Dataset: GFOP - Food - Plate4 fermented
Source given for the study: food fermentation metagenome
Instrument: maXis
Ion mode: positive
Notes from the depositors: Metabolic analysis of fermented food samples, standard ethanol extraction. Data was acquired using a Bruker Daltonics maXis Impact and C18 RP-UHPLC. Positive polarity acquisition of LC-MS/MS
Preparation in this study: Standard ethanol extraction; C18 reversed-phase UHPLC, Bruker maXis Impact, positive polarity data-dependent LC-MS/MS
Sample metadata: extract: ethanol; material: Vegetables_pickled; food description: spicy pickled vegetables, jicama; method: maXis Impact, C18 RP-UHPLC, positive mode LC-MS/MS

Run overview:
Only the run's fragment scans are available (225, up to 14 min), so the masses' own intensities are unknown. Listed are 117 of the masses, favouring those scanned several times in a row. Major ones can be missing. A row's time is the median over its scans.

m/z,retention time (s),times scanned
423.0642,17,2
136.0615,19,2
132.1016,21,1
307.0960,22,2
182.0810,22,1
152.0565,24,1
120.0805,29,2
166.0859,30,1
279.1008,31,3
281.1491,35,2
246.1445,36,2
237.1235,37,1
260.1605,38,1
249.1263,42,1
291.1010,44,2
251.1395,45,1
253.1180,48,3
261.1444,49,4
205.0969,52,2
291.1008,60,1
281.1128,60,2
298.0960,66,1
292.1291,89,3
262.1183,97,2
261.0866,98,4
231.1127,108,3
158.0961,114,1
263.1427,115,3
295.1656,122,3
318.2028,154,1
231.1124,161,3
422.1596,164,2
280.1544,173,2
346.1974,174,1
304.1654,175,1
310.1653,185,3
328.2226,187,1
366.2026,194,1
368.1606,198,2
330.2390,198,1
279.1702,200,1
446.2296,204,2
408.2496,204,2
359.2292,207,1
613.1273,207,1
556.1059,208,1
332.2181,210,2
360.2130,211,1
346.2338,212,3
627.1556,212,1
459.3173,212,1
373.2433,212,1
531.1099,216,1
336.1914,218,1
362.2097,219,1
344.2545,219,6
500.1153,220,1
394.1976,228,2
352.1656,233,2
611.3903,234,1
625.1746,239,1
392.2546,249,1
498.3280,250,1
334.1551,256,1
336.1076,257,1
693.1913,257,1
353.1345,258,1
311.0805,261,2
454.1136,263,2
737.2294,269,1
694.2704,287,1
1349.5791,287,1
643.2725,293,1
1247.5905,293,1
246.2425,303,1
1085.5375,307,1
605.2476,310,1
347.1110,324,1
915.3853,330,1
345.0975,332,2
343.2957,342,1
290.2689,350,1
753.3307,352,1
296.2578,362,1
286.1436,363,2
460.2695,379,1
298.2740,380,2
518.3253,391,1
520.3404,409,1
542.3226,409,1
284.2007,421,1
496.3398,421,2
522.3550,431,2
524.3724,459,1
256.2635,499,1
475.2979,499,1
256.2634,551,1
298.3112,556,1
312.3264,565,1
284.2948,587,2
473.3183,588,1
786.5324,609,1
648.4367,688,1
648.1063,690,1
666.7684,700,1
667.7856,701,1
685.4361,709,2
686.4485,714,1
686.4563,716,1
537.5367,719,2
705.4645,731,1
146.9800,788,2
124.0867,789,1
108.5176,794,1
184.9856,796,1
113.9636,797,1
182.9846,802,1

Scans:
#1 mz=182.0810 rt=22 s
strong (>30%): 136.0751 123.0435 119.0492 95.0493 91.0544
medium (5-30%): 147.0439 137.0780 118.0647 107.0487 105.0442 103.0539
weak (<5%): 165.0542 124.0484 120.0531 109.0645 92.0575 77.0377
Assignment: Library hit: Tyrosine; C9H11NO3; [M+H]+; NC(Cc1ccc(O)cc1)C(=O)O. A positional isomer or stereoisomer could give the same spectrum. (Carboxylic acids and derivatives).
Annotated peaks:
  77.0377 C6H5+ phenyl
  91.0544 C7H7+ benzyl/tropylium
  95.0493 C6H7O+
  103.0539 C8H7+
  107.0487 C7H7O+ hydroxybenzyl
  109.0645 C7H9O+
  118.0647 C8H8N+
  119.0492 C8H7O+
  123.0435 C7H7O2+
  136.0751 C8H10NO+ tyrosine immonium
  147.0439 C9H7O2+
  165.0542 C9H9O3+

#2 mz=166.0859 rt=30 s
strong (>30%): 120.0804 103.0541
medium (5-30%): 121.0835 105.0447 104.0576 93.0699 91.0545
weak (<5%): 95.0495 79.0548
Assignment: [M+H]+, C9H11NO2, NC(Cc1ccccc1)C(=O)O, Phenylalanine [level 2].
Annotated peaks:
  79.0548 C6H7+
  91.0545 C7H7+ benzyl/tropylium
  93.0699 C7H9+
  95.0495 C6H7O+
  103.0541 C8H7+
  120.0804 C8H10N+ phenylalanine immonium

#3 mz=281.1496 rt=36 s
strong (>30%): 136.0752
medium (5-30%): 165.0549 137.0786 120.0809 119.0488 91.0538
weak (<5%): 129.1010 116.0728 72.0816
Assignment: [M+H]+ of C14H20N2O4. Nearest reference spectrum Tyrosyl-Valine, CC(C)C(NC(=O)C(N)Cc1ccc(O)cc1)C(=O)O; the fit is partial, so an isomer is as likely. Belongs to Organic acids and derivatives / Carboxylic acids and derivatives.
Annotated peaks:
  72.0816 C4H10N+
  91.0538 C7H7+
  119.0488 C8H7O+
  136.0752 C8H10NO+
  165.0549 C9H9O3+

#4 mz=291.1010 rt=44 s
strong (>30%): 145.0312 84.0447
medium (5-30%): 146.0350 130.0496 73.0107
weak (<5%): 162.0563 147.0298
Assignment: Tentative: Glutamyl-S-allylcysteine (C11H18N2O5S, [M+H]+), C=CCSCC(NC(=O)CCC(N)C(=O)O)C(=O)O, or a close isomer. Belongs to Organic acids and derivatives / Carboxylic acids and derivatives.
Annotated peaks:
  73.0107 C3H5S+
  84.0447 C4H6NO+
  130.0496 C5H8NO3+
  145.0312 C6H9O2S+

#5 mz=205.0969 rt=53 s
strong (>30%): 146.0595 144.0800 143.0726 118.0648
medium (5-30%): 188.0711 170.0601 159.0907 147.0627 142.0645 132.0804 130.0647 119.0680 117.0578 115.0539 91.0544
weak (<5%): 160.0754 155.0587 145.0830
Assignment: Tryptophan, C11H12N2O2, [M+H]+, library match (level 2). SMILES NC(Cc1c[nH]c2ccccc12)C(=O)O.
Annotated peaks:
  91.0544 C7H7+
  115.0539 C9H7+
  117.0578 C8H7N+•
  118.0648 C8H8N+
  130.0647 C9H8N+ indolylmethyl (quinolinium)
  132.0804 C9H10N+
  142.0645 C10H8N+
  143.0726 C10H9N+•
  144.0800 C10H10N+
  146.0595 C9H8NO+
  159.0907 C10H11N2+ tryptophan immonium
  170.0601 C11H8NO+
  188.0711 C11H10NO2+

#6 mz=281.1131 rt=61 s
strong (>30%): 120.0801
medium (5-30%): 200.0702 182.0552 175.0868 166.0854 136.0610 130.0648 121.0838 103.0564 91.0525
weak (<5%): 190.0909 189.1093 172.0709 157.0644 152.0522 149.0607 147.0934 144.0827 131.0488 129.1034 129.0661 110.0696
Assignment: [M+H]+ of C13H16N2O5: Asp-Phe, NC(CC(=O)O)C(=O)NC(Cc1ccccc1)C(=O)O, or an isomer much like it. (p = 0.98).
Annotated peaks:
  120.0801 C8H10N+
  129.0661 C5H9N2O2+
  130.0648 C9H8N+
  136.0610 C4H10NO4+
  166.0854 C9H12NO2+
  175.0868 C10H11N2O+
  200.0702 C12H10NO2+

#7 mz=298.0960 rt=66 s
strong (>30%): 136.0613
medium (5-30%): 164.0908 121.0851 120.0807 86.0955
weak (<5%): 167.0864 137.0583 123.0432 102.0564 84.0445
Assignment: Likely 5'-methylthioadenosine, CSCC1OC(n2cnc3c(N)ncnc32)C(O)C1O or a close isomer (C11H15N5O3S, [M+H]+). (p = 0.73). Class: 5'-deoxyribonucleosides.
Annotated peaks:
  84.0445 C4H6NO+
  86.0955 C5H12N+
  120.0807 C8H10N+
  123.0432 C7H7O2+
  136.0613 C5H6N5+
Candidates for C11H15N5O3S [M+H]+, with the chance of each:
  5'-methylthioadenosine, CSCC1OC(n2cnc3c(N)ncnc32)C(O)C1O, p=0.37
  not listed, p=0.63

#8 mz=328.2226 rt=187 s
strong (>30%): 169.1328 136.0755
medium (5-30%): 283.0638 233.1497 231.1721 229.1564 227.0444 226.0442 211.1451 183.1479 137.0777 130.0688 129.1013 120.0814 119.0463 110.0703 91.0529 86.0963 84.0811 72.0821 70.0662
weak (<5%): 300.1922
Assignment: Tentatively Diprotin B, CC(C)CC(NC(=O)C1CCCN1C(=O)C(N)C(C)C)C(=O)O or a related isomer (C16H29N3O4, [M+H]+). A better scan would help confirm this. (p = 0.51).
Annotated peaks:
  84.0811 C5H10N+
  86.0963 C5H12N+
  110.0703 C5H8N3+
  120.0814 C8H10N+
  129.1013 C6H13N2O+
  136.0755 C8H10NO+
  169.1328 C9H17N2O+
  183.1479 C10H19N2O+
  229.1564 C14H19N3+•
  231.1721 C14H21N3+•
  233.1497 C10H21N2O4+
  300.1922 C14H26N3O4+
Candidates for C16H29N3O4 [M+H]+, with the chance of each:
  Diprotin B, CC(C)CC(NC(=O)C1CCCN1C(=O)C(N)C(C)C)C(=O)O, p=0.24
  CCC(C)C(NC(=O)C1CCCN1C(=O)C(N)C(C)C)C(=O)O, p=0.09
  not listed, p=0.67

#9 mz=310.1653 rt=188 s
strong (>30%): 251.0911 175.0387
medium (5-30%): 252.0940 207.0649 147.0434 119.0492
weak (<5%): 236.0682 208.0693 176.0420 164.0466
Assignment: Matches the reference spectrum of Sinapine. Formula C16H24NO5, ion [M]+, structure COc1cc(C=CC(=O)OCC[N+](C)(C)C)cc(OC)c1O.
Annotated peaks:
  119.0492 C8H7O+
  147.0434 C9H7O2+ coumaroyl acylium
  207.0649 C11H11O4+
  251.0911 C13H15O5+

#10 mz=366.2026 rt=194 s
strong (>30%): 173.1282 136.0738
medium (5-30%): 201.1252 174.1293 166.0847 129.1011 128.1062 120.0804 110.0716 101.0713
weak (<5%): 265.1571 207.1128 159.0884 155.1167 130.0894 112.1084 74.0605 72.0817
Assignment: Tentatively Thr-Val-Phe, CC(C)C(NC(=O)C(N)C(C)O)C(=O)NC(Cc1ccccc1)C(=O)O or a related isomer (C18H27N3O5, [M+H]+). (p = 0.51). Class: Polypeptides.
Annotated peaks:
  74.0605 C3H8NO+
  101.0713 C4H9N2O+
  110.0716 C5H8N3+
  120.0804 C8H10N+
  128.1062 C7H14NO+
  129.1011 C6H13N2O+
  173.1282 C8H17N2O2+
  207.1128 C11H15N2O2+

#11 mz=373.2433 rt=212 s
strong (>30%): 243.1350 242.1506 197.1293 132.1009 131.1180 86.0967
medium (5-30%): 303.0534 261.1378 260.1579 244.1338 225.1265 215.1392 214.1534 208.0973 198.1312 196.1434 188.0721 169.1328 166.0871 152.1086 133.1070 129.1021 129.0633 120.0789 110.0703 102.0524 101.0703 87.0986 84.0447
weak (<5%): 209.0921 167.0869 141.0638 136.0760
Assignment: Tentatively Gln-Leu-Ile, CCC(C)C(NC(=O)C(CC(C)C)NC(=O)C(N)CCC(N)=O)C(=O)O or a related isomer (C17H32N4O5, [M+H]+). (p = 0.51).
Annotated peaks:
  84.0447 C4H6NO+
  86.0967 C5H12N+
  101.0703 C4H9N2O+
  110.0703 C5H8N3+
  129.1021 C6H13N2O+
  131.1180 C6H15N2O+
  132.1009 C6H14NO2+
  136.0760 C8H10NO+
  169.1328 C9H17N2O+
  196.1434 C10H18N3O+
  215.1392 C10H19N2O3+
  243.1350 C14H17N3O+•
  244.1338 C15H18NO2+

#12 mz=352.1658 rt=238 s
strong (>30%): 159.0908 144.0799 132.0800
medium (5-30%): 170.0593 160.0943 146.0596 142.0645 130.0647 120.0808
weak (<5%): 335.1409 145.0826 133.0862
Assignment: [M+H]+, C20H21N3O3, NC(Cc1c[nH]c2ccccc12)C(=O)NC(Cc1ccccc1)C(=O)O, Trp-Phe [level 2].
Annotated peaks:
  120.0808 C8H10N+ phenylalanine immonium
  130.0647 C9H8N+ indolylmethyl (quinolinium)
  132.0800 C9H10N+
  142.0645 C10H8N+
  144.0799 C10H10N+
  146.0596 C9H8NO+
  159.0908 C10H11N2+ tryptophan immonium
  170.0593 C11H8NO+

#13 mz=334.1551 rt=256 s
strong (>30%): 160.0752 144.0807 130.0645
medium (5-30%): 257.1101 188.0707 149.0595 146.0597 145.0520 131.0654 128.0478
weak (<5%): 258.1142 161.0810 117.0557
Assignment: [M+H]+ of C20H19N3O2; best candidate, uncertain: O=C(O)C(Cc1c[nH]c2ccccc12)NCc1c[nH]c2ccccc12. (p = 0.63). Class: Indoles and derivatives.
Annotated peaks:
  130.0645 C9H8N+
  144.0807 C10H10N+
  145.0520 C9H7NO+•
  146.0597 C9H8NO+
  149.0595 C9H9O2+
  160.0752 C10H10NO+
  188.0707 C11H10NO2+
Candidates for C20H19N3O2 [M+H]+, with the chance of each:
  O=C(O)C(Cc1c[nH]c2ccccc12)NCc1c[nH]c2ccccc12, p=0.63
  not listed, p=0.37

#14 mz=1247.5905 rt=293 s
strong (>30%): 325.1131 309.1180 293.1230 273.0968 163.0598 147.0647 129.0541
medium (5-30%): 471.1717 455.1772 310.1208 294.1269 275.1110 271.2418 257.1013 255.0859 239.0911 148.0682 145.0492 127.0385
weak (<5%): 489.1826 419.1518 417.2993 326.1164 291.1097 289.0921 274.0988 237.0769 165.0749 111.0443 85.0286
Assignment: Tentatively C=CC(C)(CCC=C(C)CCC=C(C)CCC=C(C)COC1OC(COC2OC(C)C(O)C(O)C2O)C(OC2OC(C)C(OC3OC(CO)C(O)C(O)C3O)C(O)C2O)C(O)C1O)OC1OC(CO)C(O)C(O)C1OC1OC(CO)C(O)C(O)C1O or a related isomer (C56H94O30, [M+H]+). (p = 0.52).
Annotated peaks:
  85.0286 C4H5O2+
  127.0385 C6H7O3+
  129.0541 C6H9O3+
  145.0492 C6H9O4+
  147.0647 C6H11O4+
  163.0598 C6H11O5+
  239.0911 C12H15O5+
  255.0859 C12H15O6+
  257.1013 C12H17O6+
  271.2418 C20H31+
  273.0968 C12H17O7+
  275.1110 C12H19O7+
  293.1230 C12H21O8+
  309.1180 C12H21O9+
  325.1131 C12H21O10+
  455.1772 C36H23+

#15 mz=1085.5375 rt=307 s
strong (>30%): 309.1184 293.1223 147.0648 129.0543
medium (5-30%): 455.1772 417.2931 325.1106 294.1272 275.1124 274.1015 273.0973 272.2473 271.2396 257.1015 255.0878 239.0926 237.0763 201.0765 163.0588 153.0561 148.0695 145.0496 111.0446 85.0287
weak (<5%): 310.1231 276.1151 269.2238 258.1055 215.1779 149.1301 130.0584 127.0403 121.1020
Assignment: Level 2: Capsianoside ii | C50H84O25 | [M+H]+ | C1(O)C(O)C(COC2OC(C)C(O)C(O)C2O)OC(OC2C(O)C(C)OC(OCC(C)=CCCC(C)=CCCC(C)=CCCC(C)(C=C)OC3OC(CO)C(O)C(O)C3OC3OC(CO)C(O)C(O)C3O)C2O)C1O A positional isomer or stereoisomer could give the same spectrum.
Annotated peaks:
  85.0287 C4H5O2+
  111.0446 C6H7O2+
  129.0543 C6H9O3+
  145.0496 C6H9O4+
  147.0648 C6H11O4+
  163.0588 C6H11O5+
  215.1779 C16H23+
  237.0763 C12H13O5+
  257.1015 C12H17O6+
  273.0973 C12H17O7+
  275.1124 C12H19O7+
  293.1223 C12H21O8+
  309.1184 C12H21O9+
  325.1106 C12H21O10+
  455.1772 C36H23+

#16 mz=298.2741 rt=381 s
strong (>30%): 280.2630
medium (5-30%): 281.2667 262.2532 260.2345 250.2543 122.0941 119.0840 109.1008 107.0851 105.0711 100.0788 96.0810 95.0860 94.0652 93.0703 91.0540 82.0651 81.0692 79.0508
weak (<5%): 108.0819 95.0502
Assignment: Tentatively the lipid SPB 18:2;O2 (C18H35NO2, [M+H]+). (p = 0.59).
Annotated peaks:
  81.0692 C6H9+
  82.0651 C5H8N+
  91.0540 C7H7+
  93.0703 C7H9+
  94.0652 C6H8N+
  95.0860 C7H11+
  96.0810 C6H10N+
  107.0851 C8H11+
  109.1008 C8H13+
  262.2532 C18H32N+
  280.2630 C18H34NO+

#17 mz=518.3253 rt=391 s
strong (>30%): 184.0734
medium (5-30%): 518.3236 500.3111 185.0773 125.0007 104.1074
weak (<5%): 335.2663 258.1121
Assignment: Fragments are those of a lysophosphatidylcholine. Mass fits LPC 18:3, C26H48NO7P, as [M+H]+.
Annotated peaks:
  104.1074 C5H14NO+
  184.0734 C5H15NO4P+
  500.3111 C26H47NO6P+
  518.3236 precursor

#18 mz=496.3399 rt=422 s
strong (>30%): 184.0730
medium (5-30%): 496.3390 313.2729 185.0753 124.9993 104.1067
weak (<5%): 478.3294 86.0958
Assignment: LPC 16:0, C24H50NO7P, [M+H]+; lysophosphatidylcholine by its class-specific fragments.
Annotated peaks:
  86.0958 C5H12N+
  104.1067 C5H14NO+
  124.9993 C2H6O4P+
  184.0730 C5H15NO4P+
  313.2729 C19H37O3+
  478.3294 C24H49NO6P+
  496.3390 precursor

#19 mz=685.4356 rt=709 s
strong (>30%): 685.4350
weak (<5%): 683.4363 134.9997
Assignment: [M+Na]+ of C42H63O4P; best candidate, uncertain: Tris(2,4-di-tert-butylphenyl)phosphate, CC(C)(C)c1ccc(OP(=O)(Oc2ccc(C(C)(C)C)cc2C(C)(C)C)Oc2ccc(C(C)(C)C)cc2C(C)(C)C)c(C(C)(C)C)c1. Another ion of the same compound would help confirm this. (p = 0.68)

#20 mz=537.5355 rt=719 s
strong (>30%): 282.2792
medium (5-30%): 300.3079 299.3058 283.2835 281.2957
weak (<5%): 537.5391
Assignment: Tentatively N-[2-(hexadecanoylamino)ethyl]hexadecanamide, CCCCCCCCCCCCCCCC(=O)NCCNC(=O)CCCCCCCCCCCCCCC or a related isomer (C34H68N2O2, [M+H]+). (p = 0.68).
Annotated peaks:
  281.2957 C18H37N2+
  282.2792 C18H36NO+
  299.3058 C18H39N2O+
  537.5391 precursor

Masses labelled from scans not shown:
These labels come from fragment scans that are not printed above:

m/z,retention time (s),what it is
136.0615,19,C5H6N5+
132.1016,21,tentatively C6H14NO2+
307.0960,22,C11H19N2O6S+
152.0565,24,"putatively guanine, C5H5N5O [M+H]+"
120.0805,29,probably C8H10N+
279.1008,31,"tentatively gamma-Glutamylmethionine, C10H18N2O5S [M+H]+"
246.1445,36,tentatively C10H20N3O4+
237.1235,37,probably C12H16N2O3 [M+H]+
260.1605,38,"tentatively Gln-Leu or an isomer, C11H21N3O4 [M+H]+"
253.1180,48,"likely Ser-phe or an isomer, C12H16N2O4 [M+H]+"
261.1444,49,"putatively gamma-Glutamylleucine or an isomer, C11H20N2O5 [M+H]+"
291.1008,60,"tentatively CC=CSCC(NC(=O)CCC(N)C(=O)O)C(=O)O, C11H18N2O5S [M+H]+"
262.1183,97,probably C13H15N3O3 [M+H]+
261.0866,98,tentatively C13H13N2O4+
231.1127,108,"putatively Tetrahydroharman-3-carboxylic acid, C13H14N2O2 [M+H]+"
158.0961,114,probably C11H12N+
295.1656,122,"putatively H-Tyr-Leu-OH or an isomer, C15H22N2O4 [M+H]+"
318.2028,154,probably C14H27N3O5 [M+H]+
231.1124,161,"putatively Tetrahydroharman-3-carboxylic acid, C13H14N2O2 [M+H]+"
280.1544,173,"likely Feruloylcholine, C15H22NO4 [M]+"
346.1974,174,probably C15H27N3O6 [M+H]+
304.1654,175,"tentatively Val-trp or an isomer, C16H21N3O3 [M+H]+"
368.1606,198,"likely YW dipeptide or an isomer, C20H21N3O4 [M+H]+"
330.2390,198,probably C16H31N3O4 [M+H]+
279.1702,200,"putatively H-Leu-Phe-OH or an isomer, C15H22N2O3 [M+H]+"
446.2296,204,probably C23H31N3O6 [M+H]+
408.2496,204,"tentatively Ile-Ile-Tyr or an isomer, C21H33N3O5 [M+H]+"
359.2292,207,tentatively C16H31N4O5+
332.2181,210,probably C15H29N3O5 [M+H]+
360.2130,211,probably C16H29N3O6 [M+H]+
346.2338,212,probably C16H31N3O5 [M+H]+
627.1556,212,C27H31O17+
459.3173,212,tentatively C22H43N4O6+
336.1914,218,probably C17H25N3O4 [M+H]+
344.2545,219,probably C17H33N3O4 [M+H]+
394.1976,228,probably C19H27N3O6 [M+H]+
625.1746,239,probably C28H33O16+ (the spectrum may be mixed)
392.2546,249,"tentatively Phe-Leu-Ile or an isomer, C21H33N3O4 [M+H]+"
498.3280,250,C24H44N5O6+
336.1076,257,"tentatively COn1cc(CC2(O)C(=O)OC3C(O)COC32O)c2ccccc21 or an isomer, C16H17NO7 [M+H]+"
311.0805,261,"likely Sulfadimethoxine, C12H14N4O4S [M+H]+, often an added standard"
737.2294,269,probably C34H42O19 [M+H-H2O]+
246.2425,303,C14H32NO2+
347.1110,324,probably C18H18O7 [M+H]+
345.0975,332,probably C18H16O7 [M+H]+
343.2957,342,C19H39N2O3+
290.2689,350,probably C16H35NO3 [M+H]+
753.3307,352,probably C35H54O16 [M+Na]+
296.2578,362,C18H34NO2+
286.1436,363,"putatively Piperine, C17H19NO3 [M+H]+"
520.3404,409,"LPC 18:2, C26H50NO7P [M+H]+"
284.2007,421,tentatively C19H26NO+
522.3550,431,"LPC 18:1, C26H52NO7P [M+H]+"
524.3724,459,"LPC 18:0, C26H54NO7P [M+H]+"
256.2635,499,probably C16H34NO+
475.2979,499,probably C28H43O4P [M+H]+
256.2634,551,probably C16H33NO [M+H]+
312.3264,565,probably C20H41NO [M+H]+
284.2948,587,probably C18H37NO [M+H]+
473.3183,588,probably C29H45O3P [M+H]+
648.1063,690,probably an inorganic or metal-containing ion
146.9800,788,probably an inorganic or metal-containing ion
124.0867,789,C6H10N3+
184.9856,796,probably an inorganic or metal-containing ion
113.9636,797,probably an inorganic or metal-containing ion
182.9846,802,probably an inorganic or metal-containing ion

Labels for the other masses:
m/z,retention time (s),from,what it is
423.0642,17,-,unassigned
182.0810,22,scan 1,"putatively Tyrosine, C9H11NO3 [M+H]+"
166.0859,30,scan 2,"putatively Phenylalanine, C9H11NO2 [M+H]+"
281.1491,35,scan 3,"tentatively Tyrosyl-Valine or an isomer, C14H20N2O4 [M+H]+"
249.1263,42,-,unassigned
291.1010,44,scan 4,"tentatively Glutamyl-S-allylcysteine or an isomer, C11H18N2O5S [M+H]+"
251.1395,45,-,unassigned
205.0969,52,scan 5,"putatively Tryptophan, C11H12N2O2 [M+H]+"
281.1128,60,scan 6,"Asp-Phe or an isomer, C13H16N2O5 [M+H]+"
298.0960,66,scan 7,"likely 5'-methylthioadenosine or an isomer, C11H15N5O3S [M+H]+"
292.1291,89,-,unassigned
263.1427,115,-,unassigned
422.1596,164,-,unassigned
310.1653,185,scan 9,"putatively Sinapine, C16H24NO5 [M]+"
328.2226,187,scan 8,"tentatively Diprotin B or an isomer, C16H29N3O4 [M+H]+"
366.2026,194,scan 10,"tentatively Thr-Val-Phe or an isomer, C18H27N3O5 [M+H]+"
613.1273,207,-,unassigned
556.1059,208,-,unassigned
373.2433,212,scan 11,"tentatively Gln-Leu-Ile or an isomer, C17H32N4O5 [M+H]+"
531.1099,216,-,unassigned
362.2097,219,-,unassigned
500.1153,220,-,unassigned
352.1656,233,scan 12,"putatively Trp-Phe, C20H21N3O3 [M+H]+"
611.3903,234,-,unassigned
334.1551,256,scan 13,"tentatively O=C(O)C(Cc1c[nH]c2ccccc12)NCc1c[nH]c2ccccc12, C20H19N3O2 [M+H]+"
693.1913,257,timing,probably [2M+Na]+ of the molecule that gives 336.1076 (tentatively COn1cc(CC2(O)C(=O)OC3C(O)COC32O)c2ccccc21 or an isomer)
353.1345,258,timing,probably [M+NH4]+ of the molecule that gives 336.1076 (tentatively COn1cc(CC2(O)C(=O)OC3C(O)COC32O)c2ccccc21 or an isomer)
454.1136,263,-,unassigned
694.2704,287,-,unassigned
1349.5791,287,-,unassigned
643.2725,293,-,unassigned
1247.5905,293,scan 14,"tentatively C=CC(C)(CCC=C(C)CCC=C(C)CCC=C(C)COC1OC(COC2OC(C)C(O)C(O)C2O)C(OC2OC(C)C(OC3OC(CO)C(O)C(O)C3O)C(O)C2O)C(O)C1O)OC1OC(CO)C(O)C(O)C1OC1OC(CO)C(O)C(O)C1O or an isomer, C56H94O30 [M+H]+"
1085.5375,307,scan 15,"putatively Capsianoside ii or an isomer, C50H84O25 [M+H]+"
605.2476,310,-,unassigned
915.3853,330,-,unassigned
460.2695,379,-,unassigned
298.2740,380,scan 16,"tentatively SPB 18:2;O2, C18H35NO2 [M+H]+"
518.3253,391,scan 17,"LPC 18:3, C26H48NO7P [M+H]+"
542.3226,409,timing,probably [M+Na]+ of the molecule that gives 520.3404 (LPC 18:2)
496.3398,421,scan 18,"LPC 16:0, C24H50NO7P [M+H]+"
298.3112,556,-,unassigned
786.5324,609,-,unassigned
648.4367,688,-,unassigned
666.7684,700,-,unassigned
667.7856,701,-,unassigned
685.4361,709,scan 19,"tentatively Tris(2,4-di-tert-butylphenyl)phosphate, C42H63O4P [M+Na]+, usually a lab contaminant"
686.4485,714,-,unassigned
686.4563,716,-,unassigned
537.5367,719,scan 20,"tentatively N-[2-(hexadecanoylamino)ethyl]hexadecanamide or an isomer, C34H68N2O2 [M+H]+, usually a lab contaminant"
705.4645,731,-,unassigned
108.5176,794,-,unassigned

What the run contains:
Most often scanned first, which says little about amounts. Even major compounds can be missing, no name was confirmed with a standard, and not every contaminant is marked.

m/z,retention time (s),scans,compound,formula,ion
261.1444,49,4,putatively gamma-Glutamylleucine or an isomer,C11H20N2O5,[M+H]+
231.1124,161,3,putatively Tetrahydroharman-3-carboxylic acid,C13H14N2O2,[M+H]+
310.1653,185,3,putatively Sinapine,C16H24NO5,[M]+
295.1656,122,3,putatively H-Tyr-Leu-OH or an isomer,C15H22N2O4,[M+H]+
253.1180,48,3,likely Ser-phe or an isomer,C12H16N2O4,[M+H]+
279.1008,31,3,tentatively gamma-Glutamylmethionine,C10H18N2O5S,[M+H]+
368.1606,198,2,likely YW dipeptide or an isomer,C20H21N3O4,[M+H]+
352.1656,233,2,putatively Trp-Phe,C20H21N3O3,[M+H]+
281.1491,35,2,tentatively Tyrosyl-Valine or an isomer,C14H20N2O4,[M+H]+
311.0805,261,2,"likely Sulfadimethoxine, often an added standard",C12H14N4O4S,[M+H]+
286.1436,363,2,putatively Piperine,C17H19NO3,[M+H]+
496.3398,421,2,LPC 16:0,C24H50NO7P,[M+H]+
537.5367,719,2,"tentatively N-[2-(hexadecanoylamino)ethyl]hexadecanamide or an isomer, usually a lab contaminant",C34H68N2O2,[M+H]+
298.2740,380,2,tentatively SPB 18:2;O2,C18H35NO2,[M+H]+
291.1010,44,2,tentatively Glutamyl-S-allylcysteine or an isomer,C11H18N2O5S,[M+H]+
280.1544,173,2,likely Feruloylcholine,C15H22NO4,[M]+
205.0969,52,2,putatively Tryptophan,C11H12N2O2,[M+H]+
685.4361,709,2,"tentatively Tris(2,4-di-tert-butylphenyl)phosphate, usually a lab contaminant",C42H63O4P,[M+Na]+
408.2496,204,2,tentatively Ile-Ile-Tyr or an isomer,C21H33N3O5,[M+H]+
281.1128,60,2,Asp-Phe or an isomer,C13H16N2O5,[M+H]+
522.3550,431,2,LPC 18:1,C26H52NO7P,[M+H]+
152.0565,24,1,putatively guanine,C5H5N5O,[M+H]+
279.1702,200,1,putatively H-Leu-Phe-OH or an isomer,C15H22N2O3,[M+H]+
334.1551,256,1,tentatively O=C(O)C(Cc1c[nH]c2ccccc12)NCc1c[nH]c2ccccc12,C20H19N3O2,[M+H]+
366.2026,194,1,tentatively Thr-Val-Phe or an isomer,C18H27N3O5,[M+H]+
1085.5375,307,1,putatively Capsianoside ii or an isomer,C50H84O25,[M+H]+
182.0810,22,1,putatively Tyrosine,C9H11NO3,[M+H]+
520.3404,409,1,LPC 18:2,C26H50NO7P,[M+H]+
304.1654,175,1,tentatively Val-trp or an isomer,C16H21N3O3,[M+H]+
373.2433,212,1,tentatively Gln-Leu-Ile or an isomer,C17H32N4O5,[M+H]+
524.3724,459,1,LPC 18:0,C26H54NO7P,[M+H]+
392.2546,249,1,tentatively Phe-Leu-Ile or an isomer,C21H33N3O4,[M+H]+
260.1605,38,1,tentatively Gln-Leu or an isomer,C11H21N3O4,[M+H]+
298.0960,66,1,likely 5'-methylthioadenosine or an isomer,C11H15N5O3S,[M+H]+
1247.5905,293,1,tentatively C=CC(C)(CCC=C(C)CCC=C(C)CCC=C(C)COC1OC(COC2OC(C)C(O)C(O)C2O)C(OC2OC(C)C(OC3OC(CO)C(O)C(O)C3O)C(O)C2O)C(O)C1O)OC1OC(CO)C(O)C(O)C1OC1OC(CO)C(O)C(O)C1O or an isomer,C56H94O30,[M+H]+
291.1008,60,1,tentatively CC=CSCC(NC(=O)CCC(N)C(=O)O)C(=O)O,C11H18N2O5S,[M+H]+
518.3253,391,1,LPC 18:3,C26H48NO7P,[M+H]+
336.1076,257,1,tentatively COn1cc(CC2(O)C(=O)OC3C(O)COC32O)c2ccccc21 or an isomer,C16H17NO7,[M+H]+
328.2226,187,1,tentatively Diprotin B or an isomer,C16H29N3O4,[M+H]+
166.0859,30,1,putatively Phenylalanine,C9H11NO2,[M+H]+